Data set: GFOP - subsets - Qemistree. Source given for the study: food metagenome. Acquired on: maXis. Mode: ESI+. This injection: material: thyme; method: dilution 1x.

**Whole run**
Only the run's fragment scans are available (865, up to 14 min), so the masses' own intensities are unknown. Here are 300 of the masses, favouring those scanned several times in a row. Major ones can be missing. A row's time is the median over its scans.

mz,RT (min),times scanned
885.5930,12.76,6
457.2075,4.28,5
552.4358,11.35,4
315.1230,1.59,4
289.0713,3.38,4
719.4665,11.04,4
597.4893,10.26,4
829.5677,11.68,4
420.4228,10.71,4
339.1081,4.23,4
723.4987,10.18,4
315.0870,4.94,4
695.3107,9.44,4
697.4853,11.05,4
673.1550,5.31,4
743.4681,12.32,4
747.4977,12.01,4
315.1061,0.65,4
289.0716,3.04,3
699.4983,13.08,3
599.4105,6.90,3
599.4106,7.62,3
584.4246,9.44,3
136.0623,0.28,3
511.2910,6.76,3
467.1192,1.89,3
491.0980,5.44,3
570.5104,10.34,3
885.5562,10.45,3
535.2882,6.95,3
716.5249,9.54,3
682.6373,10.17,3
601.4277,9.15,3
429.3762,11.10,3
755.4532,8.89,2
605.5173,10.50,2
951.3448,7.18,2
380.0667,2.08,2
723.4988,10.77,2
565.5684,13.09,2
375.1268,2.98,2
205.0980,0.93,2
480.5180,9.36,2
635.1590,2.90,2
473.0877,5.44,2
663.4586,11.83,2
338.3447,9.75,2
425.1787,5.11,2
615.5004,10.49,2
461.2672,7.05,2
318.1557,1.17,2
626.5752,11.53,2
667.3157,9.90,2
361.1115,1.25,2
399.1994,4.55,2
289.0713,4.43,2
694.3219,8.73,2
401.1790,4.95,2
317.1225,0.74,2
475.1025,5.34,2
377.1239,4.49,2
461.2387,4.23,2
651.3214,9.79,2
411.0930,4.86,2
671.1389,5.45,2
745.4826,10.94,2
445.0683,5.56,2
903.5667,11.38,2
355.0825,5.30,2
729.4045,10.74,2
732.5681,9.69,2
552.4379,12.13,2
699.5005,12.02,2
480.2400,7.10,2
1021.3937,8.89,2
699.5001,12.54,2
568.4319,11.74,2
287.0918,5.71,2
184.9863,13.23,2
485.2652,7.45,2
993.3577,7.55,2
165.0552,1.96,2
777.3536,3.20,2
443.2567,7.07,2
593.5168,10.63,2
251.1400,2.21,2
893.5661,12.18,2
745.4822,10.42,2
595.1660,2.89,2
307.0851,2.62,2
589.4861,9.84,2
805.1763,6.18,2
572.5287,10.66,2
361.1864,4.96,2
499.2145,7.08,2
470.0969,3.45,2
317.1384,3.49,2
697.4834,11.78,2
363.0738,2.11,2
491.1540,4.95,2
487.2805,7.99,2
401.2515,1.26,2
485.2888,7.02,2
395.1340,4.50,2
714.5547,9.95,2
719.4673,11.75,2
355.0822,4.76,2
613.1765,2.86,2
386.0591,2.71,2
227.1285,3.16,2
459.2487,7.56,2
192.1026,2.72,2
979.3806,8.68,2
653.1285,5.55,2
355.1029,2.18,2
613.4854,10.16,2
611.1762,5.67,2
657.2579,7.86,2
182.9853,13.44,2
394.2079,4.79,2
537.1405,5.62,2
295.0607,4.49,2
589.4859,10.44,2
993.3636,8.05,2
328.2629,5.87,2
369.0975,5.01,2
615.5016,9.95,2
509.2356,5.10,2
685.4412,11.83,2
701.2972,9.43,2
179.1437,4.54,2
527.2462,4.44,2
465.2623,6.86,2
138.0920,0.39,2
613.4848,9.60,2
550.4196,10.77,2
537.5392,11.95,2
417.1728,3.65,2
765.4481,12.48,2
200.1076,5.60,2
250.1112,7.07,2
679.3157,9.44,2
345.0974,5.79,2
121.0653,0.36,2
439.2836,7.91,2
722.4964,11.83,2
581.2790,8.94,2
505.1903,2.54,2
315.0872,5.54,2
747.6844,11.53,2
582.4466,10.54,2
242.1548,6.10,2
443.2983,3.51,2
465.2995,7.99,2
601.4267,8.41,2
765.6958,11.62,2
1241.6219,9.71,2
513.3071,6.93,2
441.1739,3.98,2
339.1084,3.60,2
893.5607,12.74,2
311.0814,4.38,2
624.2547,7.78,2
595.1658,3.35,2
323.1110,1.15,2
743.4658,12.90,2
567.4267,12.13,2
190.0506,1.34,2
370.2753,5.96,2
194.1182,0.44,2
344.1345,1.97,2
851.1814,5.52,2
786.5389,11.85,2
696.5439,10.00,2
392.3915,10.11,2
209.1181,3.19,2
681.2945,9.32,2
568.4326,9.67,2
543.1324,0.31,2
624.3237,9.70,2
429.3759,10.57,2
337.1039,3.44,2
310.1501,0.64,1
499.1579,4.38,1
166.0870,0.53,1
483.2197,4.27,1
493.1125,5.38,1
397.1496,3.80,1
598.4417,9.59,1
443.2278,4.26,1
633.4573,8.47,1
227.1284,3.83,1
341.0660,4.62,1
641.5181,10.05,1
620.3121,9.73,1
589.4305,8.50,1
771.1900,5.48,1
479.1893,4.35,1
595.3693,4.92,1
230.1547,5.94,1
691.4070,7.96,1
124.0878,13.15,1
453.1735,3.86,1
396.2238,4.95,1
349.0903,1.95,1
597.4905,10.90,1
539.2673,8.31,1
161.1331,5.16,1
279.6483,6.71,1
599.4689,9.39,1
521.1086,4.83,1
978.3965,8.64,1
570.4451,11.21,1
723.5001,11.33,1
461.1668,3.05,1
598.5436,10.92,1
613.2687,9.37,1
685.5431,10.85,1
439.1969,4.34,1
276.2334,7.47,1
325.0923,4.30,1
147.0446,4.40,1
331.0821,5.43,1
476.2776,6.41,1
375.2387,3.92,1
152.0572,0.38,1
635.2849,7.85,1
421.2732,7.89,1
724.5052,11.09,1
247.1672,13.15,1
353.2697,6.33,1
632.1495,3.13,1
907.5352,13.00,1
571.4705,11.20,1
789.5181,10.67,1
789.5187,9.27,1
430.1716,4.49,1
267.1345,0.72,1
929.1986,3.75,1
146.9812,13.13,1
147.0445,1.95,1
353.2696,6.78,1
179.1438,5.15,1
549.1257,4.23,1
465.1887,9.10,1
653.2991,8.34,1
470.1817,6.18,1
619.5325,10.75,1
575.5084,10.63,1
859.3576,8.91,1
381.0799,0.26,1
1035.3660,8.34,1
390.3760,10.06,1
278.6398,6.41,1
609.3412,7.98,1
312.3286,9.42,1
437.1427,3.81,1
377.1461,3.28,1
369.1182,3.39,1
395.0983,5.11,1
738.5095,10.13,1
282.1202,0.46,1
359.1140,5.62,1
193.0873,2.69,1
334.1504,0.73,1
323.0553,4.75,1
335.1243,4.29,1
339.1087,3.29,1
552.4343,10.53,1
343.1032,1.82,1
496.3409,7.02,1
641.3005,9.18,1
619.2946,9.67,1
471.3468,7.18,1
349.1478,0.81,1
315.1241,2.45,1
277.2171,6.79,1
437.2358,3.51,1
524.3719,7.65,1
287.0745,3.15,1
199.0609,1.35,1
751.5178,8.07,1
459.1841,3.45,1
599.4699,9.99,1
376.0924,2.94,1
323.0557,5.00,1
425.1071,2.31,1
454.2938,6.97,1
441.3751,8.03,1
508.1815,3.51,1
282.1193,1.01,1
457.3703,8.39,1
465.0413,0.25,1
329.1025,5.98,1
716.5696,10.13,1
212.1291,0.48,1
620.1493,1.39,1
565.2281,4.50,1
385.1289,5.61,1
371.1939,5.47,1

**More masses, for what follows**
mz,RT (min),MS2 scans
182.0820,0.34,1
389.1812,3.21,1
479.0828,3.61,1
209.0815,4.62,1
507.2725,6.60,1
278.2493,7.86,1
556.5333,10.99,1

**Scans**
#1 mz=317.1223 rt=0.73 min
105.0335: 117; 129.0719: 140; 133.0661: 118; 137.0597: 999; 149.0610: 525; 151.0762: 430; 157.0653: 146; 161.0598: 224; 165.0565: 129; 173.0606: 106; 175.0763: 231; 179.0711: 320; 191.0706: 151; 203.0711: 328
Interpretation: [M+H]+ of C14H20O8; a weak lead is Hydroxytyrosol 1-O-glucoside, OCC1OC(OCCc2ccc(O)c(O)c2)C(O)C(O)C1O or something close to it. (p = 0.56).
Assigned peaks:
203.0711: C12H11O3+
191.0706: C11H11O3+
179.0711: C10H11O3+
175.0763: C11H11O2+
173.0606: C11H9O2+
161.0598: C10H9O2+
157.0653: C11H9O+
151.0762: C9H11O2+
149.0610: C9H9O2+
137.0597: C8H9O2+
133.0661: C9H9O+
105.0335: C7H5O+
Candidates for C14H20O8 [M+H]+, with the chance of each:
0.11 Hydroxytyrosol 1-O-glucoside, OCC1OC(OCCc2ccc(O)c(O)c2)C(O)C(O)C1O
0.89 other

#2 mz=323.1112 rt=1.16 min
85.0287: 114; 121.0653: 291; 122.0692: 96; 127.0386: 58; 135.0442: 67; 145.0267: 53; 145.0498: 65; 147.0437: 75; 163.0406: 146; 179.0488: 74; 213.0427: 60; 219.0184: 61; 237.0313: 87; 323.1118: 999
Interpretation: [M+Na]+ of C14H20O7; probably Salidroside, OCC1OC(OCCc2ccc(O)cc2)C(O)C(O)C1O or a near isomer. This ion alone may not settle the call. (p = 0.71).
Assigned peaks:
323.1118: precursor
179.0488: C13H7O+
163.0406: C9H7O3+
147.0437: C9H7O2+
145.0498: C6H9O4+
145.0267: C7H6NaO2+
135.0442: C8H7O2+
127.0386: C6H7O3+
121.0653: C8H9O+
85.0287: C4H5O2+

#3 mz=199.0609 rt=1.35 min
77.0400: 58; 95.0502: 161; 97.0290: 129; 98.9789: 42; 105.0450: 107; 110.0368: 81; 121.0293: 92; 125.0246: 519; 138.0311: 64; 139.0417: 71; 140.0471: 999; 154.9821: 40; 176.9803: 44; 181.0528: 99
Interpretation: Formula C9H10O5, ion [M+H]+. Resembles Syringic acid (COc1cc(C(=O)O)cc(OC)c1O) but not peak for peak; possibly an isomer. Compound class: Benzenoids > Benzene and substituted derivatives.
Assigned peaks:
140.0471: C7H8O3+•
125.0246: C6H5O3+
121.0293: C7H5O2+
97.0290: C5H5O2+
95.0502: C6H7O+

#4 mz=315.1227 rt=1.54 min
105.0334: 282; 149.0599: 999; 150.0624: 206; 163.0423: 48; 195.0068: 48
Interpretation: [M+H]+ of C18H18O5; probably Diethylene glycol dibenzoate, O=C(OCCOCCOC(=O)c1ccccc1)c1ccccc1 or a near isomer. (p = 0.89).
Assigned peaks:
149.0599: C9H9O2+
105.0334: C7H5O+
Candidates for C18H18O5 [M+H]+, with the chance of each:
0.42 Diethylene glycol dibenzoate, O=C(OCCOCCOC(=O)c1ccccc1)c1ccccc1
0.58 other

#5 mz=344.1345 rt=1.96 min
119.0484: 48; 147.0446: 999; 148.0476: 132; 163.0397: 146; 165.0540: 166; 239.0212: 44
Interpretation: [M+NH4]+ of C15H18O8; a weak lead is Coumaroyl Hexoside, O=C(C=Cc1ccc(O)cc1)OC1OC(CO)C(O)C(O)C1O or something close to it. This ion alone may not settle the call. (p = 0.61).
Assigned peaks:
163.0397: C9H7O3+
147.0446: C9H7O2+

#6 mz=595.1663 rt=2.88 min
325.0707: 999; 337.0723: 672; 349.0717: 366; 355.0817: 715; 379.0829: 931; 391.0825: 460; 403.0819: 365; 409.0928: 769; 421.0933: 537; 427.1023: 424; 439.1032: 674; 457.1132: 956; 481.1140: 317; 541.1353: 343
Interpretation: Vicenin 2, C27H30O15, [M+H]+, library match (level 2). SMILES O=c1cc(-c2ccc(O)cc2)oc2c(C3OC(CO)C(O)C(O)C3O)c(O)c(C3OC(CO)C(O)C(O)C3O)c(O)c12 The isomer 5,7-dihydroxy-3-(4-hydroxyphenyl)-6,8-bis[3,4,5-trihydroxy-6-(hydroxymethyl)oxan-2-yl]chromen-4-one (O=c1c(-c2ccc(O)cc2)coc2c(C3OC(CO)C(O)C(O)C3O)c(O)c(C3OC(CO)C(O)C(O)C3O)c(O)c12) fits about as well. Compound class: Phenylpropanoids and polyketides / Flavonoids.
Assigned peaks:
541.1353: C27H25O12+
481.1140: C25H21O10+
457.1132: C23H21O10+
427.1023: C22H19O9+
355.0817: C19H15O7+
337.0723: C19H13O6+
325.0707: C18H13O6+

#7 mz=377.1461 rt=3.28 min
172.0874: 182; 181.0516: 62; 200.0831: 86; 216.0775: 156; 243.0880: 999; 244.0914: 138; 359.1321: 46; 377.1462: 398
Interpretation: Level 3: C17H20N4O6 | [M+H]+ | Riboflavin or isomer | Cc1cc2nc3c(=O)[nH]c(=O)nc-3n(CC(O)C(O)C(O)CO)c2cc1C. Belongs to Organoheterocyclic compounds > Pteridines and derivatives.
Assigned peaks:
377.1462: precursor
216.0775: C11H10N3O2+
200.0831: C11H10N3O+
172.0874: C10H10N3+

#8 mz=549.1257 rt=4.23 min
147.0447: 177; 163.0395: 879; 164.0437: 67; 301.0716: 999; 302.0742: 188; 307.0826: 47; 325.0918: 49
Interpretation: [M+H]+ of C25H24O14; probably Chrysoeriol 7-O-(6''-malonyl-glucoside), COc1cc(-c2cc(=O)c3c(O)cc(OC4OC(COC(=O)CC(=O)O)C(O)C(O)C4O)cc3o2)ccc1O or a near isomer. (p = 0.79).
Assigned peaks:
325.0918: C15H17O8+
307.0826: C15H15O7+
301.0716: C16H13O6+
163.0395: C9H7O3+
147.0447: C9H7O2+
Candidates for C25H24O14 [M+H]+, with the chance of each:
0.07 Chrysoeriol 7-O-(6''-malonyl-glucoside), COc1cc(-c2cc(=O)c3c(O)cc(OC4OC(COC(=O)CC(=O)O)C(O)C(O)C4O)cc3o2)ccc1O
0.06 COc1c(OC2OC(COC(=O)CC(=O)O)C(O)C(O)C2O)cc2oc(-c3ccc(O)cc3)cc(=O)c2c1O
0.03 COc1c(OC2OC(COC(=O)CC(=O)O)C(O)C(O)C2O)cc2occ(-c3ccc(O)cc3)c(=O)c2c1O
0.84 other

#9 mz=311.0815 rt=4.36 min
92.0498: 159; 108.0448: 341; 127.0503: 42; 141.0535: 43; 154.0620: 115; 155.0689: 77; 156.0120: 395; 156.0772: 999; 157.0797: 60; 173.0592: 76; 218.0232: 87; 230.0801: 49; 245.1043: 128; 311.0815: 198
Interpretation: [M+H]+ of C12H14N4O4S, probably Sulfadimethoxine, COc1cc(NS(=O)(=O)c2ccc(N)cc2)nc(OC)n1. (p = 0.79). Class: Benzene and substituted derivatives.
Assigned peaks:
311.0815: precursor
245.1043: C12H13N4O2+
218.0232: C6H8N3O4S+
156.0772: C6H10N3O2+
156.0120: C6H6NO2S+
154.0620: C6H8N3O2+
127.0503: C5H7N2O2+
108.0448: C6H6NO+
92.0498: C6H6N+
Candidates for C12H14N4O4S [M+H]+, with the chance of each:
0.79 Sulfadimethoxine, COc1cc(NS(=O)(=O)c2ccc(N)cc2)nc(OC)n1
0.09 sulphamoprine, COc1cc(OC)nc(NS(=O)(=O)c2ccc(N)cc2)n1
0.05 Sulfadoxine, COc1ncnc(NS(=O)(=O)c2ccc(N)cc2)c1OC
0.07 other

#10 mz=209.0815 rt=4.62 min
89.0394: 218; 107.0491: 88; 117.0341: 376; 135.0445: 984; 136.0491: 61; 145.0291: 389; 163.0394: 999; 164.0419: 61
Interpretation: Tentative: Ethyl caffeate (C11H12O4, [M+H]+), CCOC(=O)C=Cc1ccc(O)c(O)c1, or a close isomer. Compound class: Phenylpropanoids and polyketides / Cinnamic acids and derivatives.
Assigned peaks:
163.0394: C9H7O3+
145.0291: C9H5O2+
135.0445: C8H7O2+
117.0341: C8H5O+
107.0491: C7H7O+
89.0394: C7H5+

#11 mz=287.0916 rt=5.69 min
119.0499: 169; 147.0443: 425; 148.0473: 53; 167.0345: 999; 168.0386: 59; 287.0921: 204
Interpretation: Neutral formula C16H14O5 ([M+H]+); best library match Sakuranetin, SMILES C1(c2ccc(O)cc2)CC(=O)c2c(O)cc(OC)cc2O1. Compound class: Phenylpropanoids and polyketides / Flavonoids.
Assigned peaks:
287.0921: precursor
167.0345: C8H7O4+
147.0443: C9H7O2+
119.0499: C8H7O+

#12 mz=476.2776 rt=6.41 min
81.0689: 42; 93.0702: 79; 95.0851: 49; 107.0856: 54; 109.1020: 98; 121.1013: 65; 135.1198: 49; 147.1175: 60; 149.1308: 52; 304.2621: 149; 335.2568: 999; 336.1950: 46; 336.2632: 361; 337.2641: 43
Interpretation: [M+H]+ of LPE 18:3, C23H42NO7P (rule-based lipid annotation). Double-bond position and branching are not determined.
Assigned peaks:
336.1950: C15H31NO5P+
147.1175: C11H15+
121.1013: C9H13+
109.1020: C8H13+
107.0856: C8H11+
95.0851: C7H11+
93.0702: C7H9+

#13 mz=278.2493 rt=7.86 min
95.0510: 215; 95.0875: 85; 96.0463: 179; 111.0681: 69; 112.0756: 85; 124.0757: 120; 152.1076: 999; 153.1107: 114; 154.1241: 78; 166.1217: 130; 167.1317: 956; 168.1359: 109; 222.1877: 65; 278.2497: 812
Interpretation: Tentatively the lipid FA 14:3 amide of isobutylamine (C18H31NO, [M+H]+). (p = 0.70).
Assigned peaks:
278.2497: precursor
154.1241: C9H16NO+
152.1076: C9H14NO+
124.0757: C7H10NO+
112.0756: C6H10NO+

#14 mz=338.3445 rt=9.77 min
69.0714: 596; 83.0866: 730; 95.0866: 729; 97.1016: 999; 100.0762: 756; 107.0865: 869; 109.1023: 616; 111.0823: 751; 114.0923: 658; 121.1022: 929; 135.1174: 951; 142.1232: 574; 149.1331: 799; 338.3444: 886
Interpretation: Lipid FA 22:1 amide (C22H43NO, [M+H]+), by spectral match. Belongs to fatty acid amide.
Assigned peaks:
338.3444: precursor
149.1331: C11H17+
142.1232: C8H16NO+
135.1174: C10H15+
121.1022: C9H13+
114.0923: C6H12NO+
109.1023: C8H13+
107.0865: C8H11+
100.0762: C5H10NO+
97.1016: C7H13+
95.0866: C7H11+
83.0866: C6H11+

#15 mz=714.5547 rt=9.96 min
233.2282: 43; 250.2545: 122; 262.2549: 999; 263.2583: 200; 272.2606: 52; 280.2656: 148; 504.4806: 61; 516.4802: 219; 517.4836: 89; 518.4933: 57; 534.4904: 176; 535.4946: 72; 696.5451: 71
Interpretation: Tentatively the lipid HexCer 34:2;O3 (C40H75NO9, [M+H]+). (p = 0.53).
Assigned peaks:
696.5451: C40H74NO8+
534.4904: C34H64NO3+
518.4933: C34H64NO2+
516.4802: C34H62NO2+
504.4806: C33H62NO2+
280.2656: C18H34NO+
272.2606: C16H34NO2+
262.2549: C18H32N+
250.2545: C17H32N+
233.2282: C17H29+

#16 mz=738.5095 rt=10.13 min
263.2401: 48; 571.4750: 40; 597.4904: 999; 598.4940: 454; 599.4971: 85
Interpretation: phosphatidylethanolamine; PE 36:5; C41H72NO8P; [M+H]+. Only the total of carbons and double bonds is known.
Assigned peaks:
597.4904: C39H65O4+
571.4750: C37H63O4+

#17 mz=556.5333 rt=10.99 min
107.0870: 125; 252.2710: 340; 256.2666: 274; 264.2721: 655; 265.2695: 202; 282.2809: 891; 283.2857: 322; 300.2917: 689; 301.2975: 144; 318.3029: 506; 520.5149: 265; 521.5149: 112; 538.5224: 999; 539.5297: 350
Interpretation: Tentatively the lipid Cer 34:0;O3 (C34H69NO4, [M+H]+). (p = 0.56).
Assigned peaks:
538.5224: C34H68NO3+
318.3029: C18H40NO3+
300.2917: C18H38NO2+
282.2809: C18H36NO+
252.2710: C17H34N+
107.0870: C8H11+

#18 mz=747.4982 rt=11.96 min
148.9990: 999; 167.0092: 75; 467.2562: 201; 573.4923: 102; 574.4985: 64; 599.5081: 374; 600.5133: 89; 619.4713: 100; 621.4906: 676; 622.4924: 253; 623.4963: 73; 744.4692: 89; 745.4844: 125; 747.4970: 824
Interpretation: [M+Na]+ of C41H73O8P; a weak lead is CCCCCC=CCC=CCCCCCCCC(=O)OCC(COP(=O)(O)OCC)OC(=O)CCCCCCCC=CCC=CCCCCC or something close to it. (p = 0.51). Class: Glycerophospholipids.
Assigned peaks:
747.4970: precursor
599.5081: C39H67O4+
573.4923: C37H65O4+
167.0092: C2H9NaO5P+
148.9990: C2H7NaO4P+

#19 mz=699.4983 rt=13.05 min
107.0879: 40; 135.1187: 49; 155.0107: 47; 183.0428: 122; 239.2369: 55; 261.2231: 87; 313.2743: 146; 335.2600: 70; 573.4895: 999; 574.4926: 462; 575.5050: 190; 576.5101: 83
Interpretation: [M+H]+ of C39H71O8P; a weak lead is CCC=CCC=CCC=CCCCCCCCC(=O)OC(COC(=O)CCCCCCCCCCCCCCC)COP(=O)(O)OCC or something close to it. (p = 0.68). Class: Glycerophospholipids.
Assigned peaks:
575.5050: C37H67O4+
573.4895: C37H65O4+
335.2600: C21H35O3+
313.2743: C19H37O3+
261.2231: C18H29O+
239.2369: C16H31O+
183.0428: C5H12O5P+
155.0107: C3H8O5P+

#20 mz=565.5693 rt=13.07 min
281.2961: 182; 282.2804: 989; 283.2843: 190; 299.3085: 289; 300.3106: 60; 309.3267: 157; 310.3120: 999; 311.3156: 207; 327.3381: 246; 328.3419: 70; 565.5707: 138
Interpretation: [M+H]+ of C36H72N2O2; a weak lead is N-[2-(hexadecanoylamino)ethyl]octadecanamide, CCCCCCCCCCCCCCCCCC(=O)NCCNC(=O)CCCCCCCCCCCCCCC or something close to it. (p = 0.64). Class: Fatty Acyls.
Assigned peaks:
565.5707: precursor
327.3381: C20H43N2O+
310.3120: C20H40NO+
309.3267: C20H41N2+
299.3085: C18H39N2O+
282.2804: C18H36NO+
281.2961: C18H37N2+

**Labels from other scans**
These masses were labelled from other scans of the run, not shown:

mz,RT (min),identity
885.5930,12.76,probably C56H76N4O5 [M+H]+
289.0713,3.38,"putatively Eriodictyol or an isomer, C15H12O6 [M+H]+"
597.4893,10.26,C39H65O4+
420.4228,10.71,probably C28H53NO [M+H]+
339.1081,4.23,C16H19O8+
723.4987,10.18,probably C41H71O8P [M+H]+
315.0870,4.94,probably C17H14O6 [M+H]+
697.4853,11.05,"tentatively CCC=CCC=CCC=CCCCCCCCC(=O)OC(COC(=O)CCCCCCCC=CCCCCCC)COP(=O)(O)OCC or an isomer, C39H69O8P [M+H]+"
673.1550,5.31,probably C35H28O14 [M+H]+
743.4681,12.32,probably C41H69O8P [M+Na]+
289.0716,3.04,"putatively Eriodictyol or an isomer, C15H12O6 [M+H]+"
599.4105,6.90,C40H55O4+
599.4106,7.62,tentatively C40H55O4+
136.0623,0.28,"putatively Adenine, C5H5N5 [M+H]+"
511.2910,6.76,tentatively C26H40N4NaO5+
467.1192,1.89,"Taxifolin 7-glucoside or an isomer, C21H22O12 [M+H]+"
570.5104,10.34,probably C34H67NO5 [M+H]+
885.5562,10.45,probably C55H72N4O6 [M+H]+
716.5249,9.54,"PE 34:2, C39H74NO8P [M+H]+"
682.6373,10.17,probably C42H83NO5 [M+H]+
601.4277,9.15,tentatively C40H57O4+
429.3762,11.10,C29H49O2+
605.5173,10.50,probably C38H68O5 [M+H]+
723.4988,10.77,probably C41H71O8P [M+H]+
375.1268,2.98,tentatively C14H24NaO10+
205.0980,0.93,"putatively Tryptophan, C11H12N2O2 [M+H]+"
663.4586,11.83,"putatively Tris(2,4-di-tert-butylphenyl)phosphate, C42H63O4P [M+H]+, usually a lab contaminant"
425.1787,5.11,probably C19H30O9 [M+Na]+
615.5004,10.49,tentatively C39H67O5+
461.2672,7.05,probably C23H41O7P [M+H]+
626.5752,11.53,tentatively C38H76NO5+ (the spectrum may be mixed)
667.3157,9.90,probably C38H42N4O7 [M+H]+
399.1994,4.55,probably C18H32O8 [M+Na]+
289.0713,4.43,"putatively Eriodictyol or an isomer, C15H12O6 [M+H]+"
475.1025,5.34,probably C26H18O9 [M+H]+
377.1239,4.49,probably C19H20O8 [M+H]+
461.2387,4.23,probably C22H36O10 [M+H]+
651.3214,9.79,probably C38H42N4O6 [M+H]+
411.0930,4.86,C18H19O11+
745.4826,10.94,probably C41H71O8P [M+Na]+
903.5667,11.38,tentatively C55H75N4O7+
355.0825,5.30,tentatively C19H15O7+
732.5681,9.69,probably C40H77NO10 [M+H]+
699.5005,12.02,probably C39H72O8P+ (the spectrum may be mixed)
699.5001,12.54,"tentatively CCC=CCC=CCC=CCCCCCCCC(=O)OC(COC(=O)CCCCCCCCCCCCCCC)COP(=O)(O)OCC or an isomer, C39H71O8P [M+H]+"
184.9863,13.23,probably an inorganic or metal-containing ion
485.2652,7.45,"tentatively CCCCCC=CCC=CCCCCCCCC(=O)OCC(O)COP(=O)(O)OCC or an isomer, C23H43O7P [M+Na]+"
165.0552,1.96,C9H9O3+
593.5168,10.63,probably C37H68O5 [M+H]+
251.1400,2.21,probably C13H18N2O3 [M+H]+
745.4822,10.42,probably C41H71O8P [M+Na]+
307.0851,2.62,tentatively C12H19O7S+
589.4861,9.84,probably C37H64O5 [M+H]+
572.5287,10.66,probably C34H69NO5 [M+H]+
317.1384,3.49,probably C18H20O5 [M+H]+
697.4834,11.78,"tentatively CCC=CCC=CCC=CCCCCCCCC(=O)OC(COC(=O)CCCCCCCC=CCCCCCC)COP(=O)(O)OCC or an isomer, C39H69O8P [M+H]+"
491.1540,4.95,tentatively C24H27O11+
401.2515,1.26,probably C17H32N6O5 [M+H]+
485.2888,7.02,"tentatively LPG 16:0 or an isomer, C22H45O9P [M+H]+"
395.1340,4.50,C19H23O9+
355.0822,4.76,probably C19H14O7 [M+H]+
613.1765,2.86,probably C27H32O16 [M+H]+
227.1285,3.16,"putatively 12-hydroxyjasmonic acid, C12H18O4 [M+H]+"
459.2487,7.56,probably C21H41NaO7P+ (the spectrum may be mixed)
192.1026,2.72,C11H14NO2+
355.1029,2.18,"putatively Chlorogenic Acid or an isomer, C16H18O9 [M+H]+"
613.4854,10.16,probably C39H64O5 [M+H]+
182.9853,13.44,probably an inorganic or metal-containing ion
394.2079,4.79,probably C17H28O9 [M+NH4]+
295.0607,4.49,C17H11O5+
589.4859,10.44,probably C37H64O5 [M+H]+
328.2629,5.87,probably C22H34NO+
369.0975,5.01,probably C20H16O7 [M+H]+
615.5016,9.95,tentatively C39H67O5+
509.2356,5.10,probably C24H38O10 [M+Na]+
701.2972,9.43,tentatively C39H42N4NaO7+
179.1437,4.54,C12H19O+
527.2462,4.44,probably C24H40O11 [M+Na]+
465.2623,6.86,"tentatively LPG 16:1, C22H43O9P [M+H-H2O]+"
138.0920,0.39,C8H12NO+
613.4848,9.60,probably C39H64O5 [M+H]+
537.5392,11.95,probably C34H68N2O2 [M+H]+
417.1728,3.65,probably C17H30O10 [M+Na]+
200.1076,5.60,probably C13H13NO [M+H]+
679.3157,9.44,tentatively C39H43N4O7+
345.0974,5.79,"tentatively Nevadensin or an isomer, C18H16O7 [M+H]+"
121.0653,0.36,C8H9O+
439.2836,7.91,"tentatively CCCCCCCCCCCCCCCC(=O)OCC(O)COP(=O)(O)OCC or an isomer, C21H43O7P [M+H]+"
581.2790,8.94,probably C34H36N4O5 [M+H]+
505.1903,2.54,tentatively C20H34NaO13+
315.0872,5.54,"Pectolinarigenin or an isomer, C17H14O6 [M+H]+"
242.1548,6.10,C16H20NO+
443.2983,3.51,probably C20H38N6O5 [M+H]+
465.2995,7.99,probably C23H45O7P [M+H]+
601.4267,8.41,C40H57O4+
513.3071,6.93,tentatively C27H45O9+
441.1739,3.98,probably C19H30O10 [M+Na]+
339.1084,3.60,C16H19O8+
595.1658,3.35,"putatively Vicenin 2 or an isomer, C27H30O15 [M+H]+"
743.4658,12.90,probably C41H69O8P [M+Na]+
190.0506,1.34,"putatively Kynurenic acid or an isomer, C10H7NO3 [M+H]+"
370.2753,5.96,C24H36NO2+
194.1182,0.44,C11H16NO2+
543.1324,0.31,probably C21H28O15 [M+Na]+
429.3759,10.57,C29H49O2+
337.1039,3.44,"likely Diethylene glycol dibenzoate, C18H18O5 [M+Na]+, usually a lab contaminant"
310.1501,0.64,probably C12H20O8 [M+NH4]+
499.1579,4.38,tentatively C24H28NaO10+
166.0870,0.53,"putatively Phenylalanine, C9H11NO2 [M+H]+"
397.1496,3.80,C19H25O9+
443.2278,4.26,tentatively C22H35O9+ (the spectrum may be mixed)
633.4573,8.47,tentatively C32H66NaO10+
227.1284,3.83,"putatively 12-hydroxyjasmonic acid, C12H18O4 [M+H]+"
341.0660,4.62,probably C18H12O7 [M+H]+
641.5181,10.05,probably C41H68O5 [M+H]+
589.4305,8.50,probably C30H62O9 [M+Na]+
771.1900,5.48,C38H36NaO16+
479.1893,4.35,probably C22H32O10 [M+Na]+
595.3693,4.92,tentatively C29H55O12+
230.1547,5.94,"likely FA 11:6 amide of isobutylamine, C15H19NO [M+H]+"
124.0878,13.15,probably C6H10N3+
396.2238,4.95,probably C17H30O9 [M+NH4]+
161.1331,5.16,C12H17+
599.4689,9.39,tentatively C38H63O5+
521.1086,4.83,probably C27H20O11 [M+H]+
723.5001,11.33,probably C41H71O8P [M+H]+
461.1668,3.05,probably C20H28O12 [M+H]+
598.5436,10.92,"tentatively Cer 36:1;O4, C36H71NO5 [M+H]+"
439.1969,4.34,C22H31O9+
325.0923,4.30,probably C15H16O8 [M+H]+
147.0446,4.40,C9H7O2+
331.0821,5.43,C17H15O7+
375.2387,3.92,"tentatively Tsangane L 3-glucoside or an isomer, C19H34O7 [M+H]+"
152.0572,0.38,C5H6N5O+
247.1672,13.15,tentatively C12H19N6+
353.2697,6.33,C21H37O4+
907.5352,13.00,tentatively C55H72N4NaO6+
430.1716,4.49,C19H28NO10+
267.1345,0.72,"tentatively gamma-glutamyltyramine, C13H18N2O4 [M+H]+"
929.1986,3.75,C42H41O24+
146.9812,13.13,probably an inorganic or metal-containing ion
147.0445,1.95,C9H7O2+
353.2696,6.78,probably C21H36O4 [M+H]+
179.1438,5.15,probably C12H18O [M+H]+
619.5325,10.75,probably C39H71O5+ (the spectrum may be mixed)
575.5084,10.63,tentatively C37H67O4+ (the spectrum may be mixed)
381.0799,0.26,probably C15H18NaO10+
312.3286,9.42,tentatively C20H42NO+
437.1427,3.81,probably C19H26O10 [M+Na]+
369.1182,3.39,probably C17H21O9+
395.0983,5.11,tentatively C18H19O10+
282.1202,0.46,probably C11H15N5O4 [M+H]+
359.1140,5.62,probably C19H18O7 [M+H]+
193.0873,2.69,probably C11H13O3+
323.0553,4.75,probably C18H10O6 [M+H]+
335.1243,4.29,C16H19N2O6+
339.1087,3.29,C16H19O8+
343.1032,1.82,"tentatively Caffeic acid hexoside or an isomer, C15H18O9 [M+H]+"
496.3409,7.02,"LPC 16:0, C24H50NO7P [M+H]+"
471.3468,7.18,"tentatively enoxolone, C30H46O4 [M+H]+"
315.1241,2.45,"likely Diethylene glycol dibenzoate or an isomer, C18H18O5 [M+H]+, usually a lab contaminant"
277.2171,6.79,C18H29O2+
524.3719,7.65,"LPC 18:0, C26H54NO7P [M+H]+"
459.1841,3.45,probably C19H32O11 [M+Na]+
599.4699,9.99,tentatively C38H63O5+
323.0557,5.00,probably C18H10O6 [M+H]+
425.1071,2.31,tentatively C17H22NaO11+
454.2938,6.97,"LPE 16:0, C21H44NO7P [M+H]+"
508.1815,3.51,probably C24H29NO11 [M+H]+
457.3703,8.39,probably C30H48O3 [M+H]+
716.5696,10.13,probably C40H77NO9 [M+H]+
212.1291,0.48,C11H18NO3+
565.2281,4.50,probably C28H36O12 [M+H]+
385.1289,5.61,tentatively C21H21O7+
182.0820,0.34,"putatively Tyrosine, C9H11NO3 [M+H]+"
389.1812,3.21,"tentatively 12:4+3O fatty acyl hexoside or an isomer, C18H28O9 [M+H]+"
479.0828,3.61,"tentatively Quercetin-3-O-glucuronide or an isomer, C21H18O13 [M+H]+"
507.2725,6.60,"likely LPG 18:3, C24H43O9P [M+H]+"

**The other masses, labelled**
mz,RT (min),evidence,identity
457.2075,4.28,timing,probably [M+H]+ of the molecule that gives 479.1893 (C22H32O10)
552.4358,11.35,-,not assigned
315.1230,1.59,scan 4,"likely Diethylene glycol dibenzoate or an isomer, C18H18O5 [M+H]+, usually a lab contaminant"
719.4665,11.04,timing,probably [M+Na]+ of the molecule that gives 697.4853 (C39H69O8P)
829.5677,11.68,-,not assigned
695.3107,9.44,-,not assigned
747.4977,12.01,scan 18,"tentatively CCCCCC=CCC=CCCCCCCCC(=O)OCC(COP(=O)(O)OCC)OC(=O)CCCCCCCC=CCC=CCCCCC or an isomer, C41H73O8P [M+Na]+"
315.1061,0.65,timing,probably [M+Na]+ of the molecule that gives 310.1501 (C12H20O8)
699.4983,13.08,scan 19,"tentatively CCC=CCC=CCC=CCCCCCCCC(=O)OC(COC(=O)CCCCCCCCCCCCCCC)COP(=O)(O)OCC or an isomer, C39H71O8P [M+H]+"
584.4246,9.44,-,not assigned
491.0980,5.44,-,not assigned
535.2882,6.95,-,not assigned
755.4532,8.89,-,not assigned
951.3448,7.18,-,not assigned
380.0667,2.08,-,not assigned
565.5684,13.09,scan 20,"tentatively N-[2-(hexadecanoylamino)ethyl]octadecanamide or an isomer, C36H72N2O2 [M+H]+, usually a lab contaminant"
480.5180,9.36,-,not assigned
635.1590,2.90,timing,probably [M+Na]+ of the molecule that gives 613.1765 (C27H32O16)
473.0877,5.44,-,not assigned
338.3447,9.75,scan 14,"putatively FA 22:1 amide, C22H43NO [M+H]+, usually a lab contaminant"
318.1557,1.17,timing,probably [M+NH4]+ of the molecule that gives 323.1110 (likely Salidroside or an isomer)
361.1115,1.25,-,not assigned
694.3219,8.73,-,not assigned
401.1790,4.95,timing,probably [M+Na]+ of the molecule that gives 396.2238 (C17H30O9)
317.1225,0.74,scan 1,"tentatively Hydroxytyrosol 1-O-glucoside or an isomer, C14H20O8 [M+H]+"
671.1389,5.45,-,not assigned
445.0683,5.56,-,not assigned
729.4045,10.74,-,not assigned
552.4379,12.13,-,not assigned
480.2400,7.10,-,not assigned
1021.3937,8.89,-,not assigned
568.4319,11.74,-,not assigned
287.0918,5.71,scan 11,"putatively Sakuranetin, C16H14O5 [M+H]+"
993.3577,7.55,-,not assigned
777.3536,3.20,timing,probably [2M+H]+ of the molecule that gives 389.1812 (tentatively 12:4+3O fatty acyl hexoside or an isomer)
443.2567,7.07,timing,probably [M+H-H2O]+ of the molecule that gives 461.2672 (C23H41O7P)
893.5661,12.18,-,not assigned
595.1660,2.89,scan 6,"putatively Vicenin 2 or an isomer, C27H30O15 [M+H]+"
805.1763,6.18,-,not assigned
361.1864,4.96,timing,probably [M+H-H2O]+ of the molecule that gives 396.2238 (C17H30O9)
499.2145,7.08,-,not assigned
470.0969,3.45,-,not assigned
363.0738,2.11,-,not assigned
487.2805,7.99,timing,probably [M+Na]+ of the molecule that gives 465.2995 (C23H45O7P)
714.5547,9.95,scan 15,"tentatively HexCer 34:2;O3, C40H75NO9 [M+H]+"
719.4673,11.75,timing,probably [M+Na]+ of the molecule that gives 697.4834 (C39H69O8P)
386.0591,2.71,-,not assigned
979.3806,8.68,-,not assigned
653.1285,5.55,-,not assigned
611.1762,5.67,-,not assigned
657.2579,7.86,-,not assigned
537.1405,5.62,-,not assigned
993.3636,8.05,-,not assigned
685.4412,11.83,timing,"probably [M+Na]+ of the molecule that gives 663.4586 (putatively Tris(2,4-di-tert-butylphenyl)phosphate), usually a lab contaminant"
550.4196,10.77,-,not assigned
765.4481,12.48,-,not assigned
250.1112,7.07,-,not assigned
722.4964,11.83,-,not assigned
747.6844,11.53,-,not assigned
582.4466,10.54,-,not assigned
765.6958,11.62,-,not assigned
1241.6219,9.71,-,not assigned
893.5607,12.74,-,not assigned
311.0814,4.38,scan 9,"likely Sulfadimethoxine, C12H14N4O4S [M+H]+, often an added standard"
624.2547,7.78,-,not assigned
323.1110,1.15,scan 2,"likely Salidroside or an isomer, C14H20O7 [M+Na]+"
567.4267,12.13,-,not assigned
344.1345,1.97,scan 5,"tentatively Coumaroyl Hexoside or an isomer, C15H18O8 [M+NH4]+"
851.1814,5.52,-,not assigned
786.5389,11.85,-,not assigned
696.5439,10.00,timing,probably [M+H-H2O]+ of the molecule that gives 714.5547 (tentatively HexCer 34:2;O3)
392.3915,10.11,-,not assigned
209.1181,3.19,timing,probably [M+H-H2O]+ of the molecule that gives 227.1285 (putatively 12-hydroxyjasmonic acid)
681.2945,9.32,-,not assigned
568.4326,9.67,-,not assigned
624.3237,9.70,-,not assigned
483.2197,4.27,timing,probably [M+Na]+ of the molecule that gives 461.2387 (C22H36O10)
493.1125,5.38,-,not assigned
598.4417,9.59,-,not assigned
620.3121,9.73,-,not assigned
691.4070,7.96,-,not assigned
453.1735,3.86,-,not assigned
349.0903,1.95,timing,probably [M+Na]+ of the molecule that gives 344.1345 (tentatively Coumaroyl Hexoside or an isomer)
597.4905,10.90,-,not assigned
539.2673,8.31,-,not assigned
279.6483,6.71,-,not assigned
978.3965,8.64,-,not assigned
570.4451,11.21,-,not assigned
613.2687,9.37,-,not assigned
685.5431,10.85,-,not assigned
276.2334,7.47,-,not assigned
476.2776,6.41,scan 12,"LPE 18:3, C23H42NO7P [M+H]+"
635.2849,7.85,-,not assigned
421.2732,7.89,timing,probably [M+H-H2O]+ of the molecule that gives 439.2836 (tentatively CCCCCCCCCCCCCCCC(=O)OCC(O)COP(=O)(O)OCC or an isomer)
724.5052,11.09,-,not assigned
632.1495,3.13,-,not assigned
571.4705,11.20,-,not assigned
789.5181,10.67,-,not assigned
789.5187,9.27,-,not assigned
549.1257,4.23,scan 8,"likely Chrysoeriol 7-O-(6''-malonyl-glucoside) or an isomer, C25H24O14 [M+H]+"
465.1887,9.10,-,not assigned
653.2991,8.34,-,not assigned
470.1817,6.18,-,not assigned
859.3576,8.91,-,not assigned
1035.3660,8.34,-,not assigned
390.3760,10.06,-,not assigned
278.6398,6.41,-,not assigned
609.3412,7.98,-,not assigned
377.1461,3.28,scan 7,"tentatively Riboflavin or an isomer, C17H20N4O6 [M+H]+"
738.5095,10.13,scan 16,"PE 36:5, C41H72NO8P [M+H]+"
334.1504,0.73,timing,probably [M+NH4]+ of the molecule that gives 317.1225 (tentatively Hydroxytyrosol 1-O-glucoside or an isomer)
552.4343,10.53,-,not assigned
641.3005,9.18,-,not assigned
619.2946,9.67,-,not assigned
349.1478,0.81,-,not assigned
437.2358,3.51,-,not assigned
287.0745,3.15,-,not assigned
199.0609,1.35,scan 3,"tentatively Syringic acid or an isomer, C9H10O5 [M+H]+"
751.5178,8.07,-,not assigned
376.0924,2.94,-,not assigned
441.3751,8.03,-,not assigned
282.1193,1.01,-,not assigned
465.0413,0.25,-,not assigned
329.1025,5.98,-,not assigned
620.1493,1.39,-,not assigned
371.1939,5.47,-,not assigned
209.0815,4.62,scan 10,"tentatively Ethyl caffeate or an isomer, C11H12O4 [M+H]+"
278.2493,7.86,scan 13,"tentatively FA 14:3 amide of isobutylamine, C18H31NO [M+H]+"
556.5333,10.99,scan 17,"tentatively Cer 34:0;O3, C34H69NO4 [M+H]+"

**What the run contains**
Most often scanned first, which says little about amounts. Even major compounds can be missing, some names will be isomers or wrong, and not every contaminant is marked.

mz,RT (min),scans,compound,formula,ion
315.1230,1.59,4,"likely Diethylene glycol dibenzoate or an isomer, usually a lab contaminant",C18H18O5,[M+H]+
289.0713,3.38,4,putatively Eriodictyol or an isomer,C15H12O6,[M+H]+
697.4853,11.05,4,tentatively CCC=CCC=CCC=CCCCCCCCC(=O)OC(COC(=O)CCCCCCCC=CCCCCCC)COP(=O)(O)OCC or an isomer,C39H69O8P,[M+H]+
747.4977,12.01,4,tentatively CCCCCC=CCC=CCCCCCCCC(=O)OCC(COP(=O)(O)OCC)OC(=O)CCCCCCCC=CCC=CCCCCC or an isomer,C41H73O8P,[M+Na]+
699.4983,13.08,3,tentatively CCC=CCC=CCC=CCCCCCCCC(=O)OC(COC(=O)CCCCCCCCCCCCCCC)COP(=O)(O)OCC or an isomer,C39H71O8P,[M+H]+
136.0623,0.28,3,putatively Adenine,C5H5N5,[M+H]+
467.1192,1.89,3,Taxifolin 7-glucoside or an isomer,C21H22O12,[M+H]+
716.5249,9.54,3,PE 34:2,C39H74NO8P,[M+H]+
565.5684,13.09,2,"tentatively N-[2-(hexadecanoylamino)ethyl]octadecanamide or an isomer, usually a lab contaminant",C36H72N2O2,[M+H]+
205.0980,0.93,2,putatively Tryptophan,C11H12N2O2,[M+H]+
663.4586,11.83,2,"putatively Tris(2,4-di-tert-butylphenyl)phosphate, usually a lab contaminant",C42H63O4P,[M+H]+
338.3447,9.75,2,"putatively FA 22:1 amide, usually a lab contaminant",C22H43NO,[M+H]+
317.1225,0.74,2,tentatively Hydroxytyrosol 1-O-glucoside or an isomer,C14H20O8,[M+H]+
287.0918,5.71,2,putatively Sakuranetin,C16H14O5,[M+H]+
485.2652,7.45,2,tentatively CCCCCC=CCC=CCCCCCCCC(=O)OCC(O)COP(=O)(O)OCC or an isomer,C23H43O7P,[M+Na]+
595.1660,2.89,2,putatively Vicenin 2 or an isomer,C27H30O15,[M+H]+
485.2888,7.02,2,tentatively LPG 16:0 or an isomer,C22H45O9P,[M+H]+
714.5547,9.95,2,tentatively HexCer 34:2;O3,C40H75NO9,[M+H]+
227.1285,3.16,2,putatively 12-hydroxyjasmonic acid,C12H18O4,[M+H]+
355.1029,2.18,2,putatively Chlorogenic Acid or an isomer,C16H18O9,[M+H]+
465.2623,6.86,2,tentatively LPG 16:1,C22H43O9P,[M+H-H2O]+
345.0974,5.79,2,tentatively Nevadensin or an isomer,C18H16O7,[M+H]+
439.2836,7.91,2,tentatively CCCCCCCCCCCCCCCC(=O)OCC(O)COP(=O)(O)OCC or an isomer,C21H43O7P,[M+H]+
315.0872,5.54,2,Pectolinarigenin or an isomer,C17H14O6,[M+H]+
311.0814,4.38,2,"likely Sulfadimethoxine, often an added standard",C12H14N4O4S,[M+H]+
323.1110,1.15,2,likely Salidroside or an isomer,C14H20O7,[M+Na]+
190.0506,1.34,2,putatively Kynurenic acid or an isomer,C10H7NO3,[M+H]+
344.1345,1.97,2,tentatively Coumaroyl Hexoside or an isomer,C15H18O8,[M+NH4]+
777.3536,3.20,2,tentatively 12:4+3O fatty acyl hexoside or an isomer,C18H28O9,probably [2M+H]+
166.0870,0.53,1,putatively Phenylalanine,C9H11NO2,[M+H]+
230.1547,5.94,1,likely FA 11:6 amide of isobutylamine,C15H19NO,[M+H]+
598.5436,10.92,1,tentatively Cer 36:1;O4,C36H71NO5,[M+H]+
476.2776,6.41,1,LPE 18:3,C23H42NO7P,[M+H]+
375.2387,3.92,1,tentatively Tsangane L 3-glucoside or an isomer,C19H34O7,[M+H]+
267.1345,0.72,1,tentatively gamma-glutamyltyramine,C13H18N2O4,[M+H]+
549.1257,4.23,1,likely Chrysoeriol 7-O-(6''-malonyl-glucoside) or an isomer,C25H24O14,[M+H]+
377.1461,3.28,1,tentatively Riboflavin or an isomer,C17H20N4O6,[M+H]+
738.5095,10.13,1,PE 36:5,C41H72NO8P,[M+H]+
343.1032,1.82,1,tentatively Caffeic acid hexoside or an isomer,C15H18O9,[M+H]+
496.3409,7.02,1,LPC 16:0,C24H50NO7P,[M+H]+
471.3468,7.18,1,tentatively enoxolone,C30H46O4,[M+H]+
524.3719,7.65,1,LPC 18:0,C26H54NO7P,[M+H]+
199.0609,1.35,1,tentatively Syringic acid or an isomer,C9H10O5,[M+H]+
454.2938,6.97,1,LPE 16:0,C21H44NO7P,[M+H]+
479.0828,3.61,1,tentatively Quercetin-3-O-glucuronide or an isomer,C21H18O13,[M+H]+
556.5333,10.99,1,tentatively Cer 34:0;O3,C34H69NO4,[M+H]+
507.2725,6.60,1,likely LPG 18:3,C24H43O9P,[M+H]+
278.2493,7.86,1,tentatively FA 14:3 amide of isobutylamine,C18H31NO,[M+H]+
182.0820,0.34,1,putatively Tyrosine,C9H11NO3,[M+H]+
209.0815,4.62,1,tentatively Ethyl caffeate or an isomer,C11H12O4,[M+H]+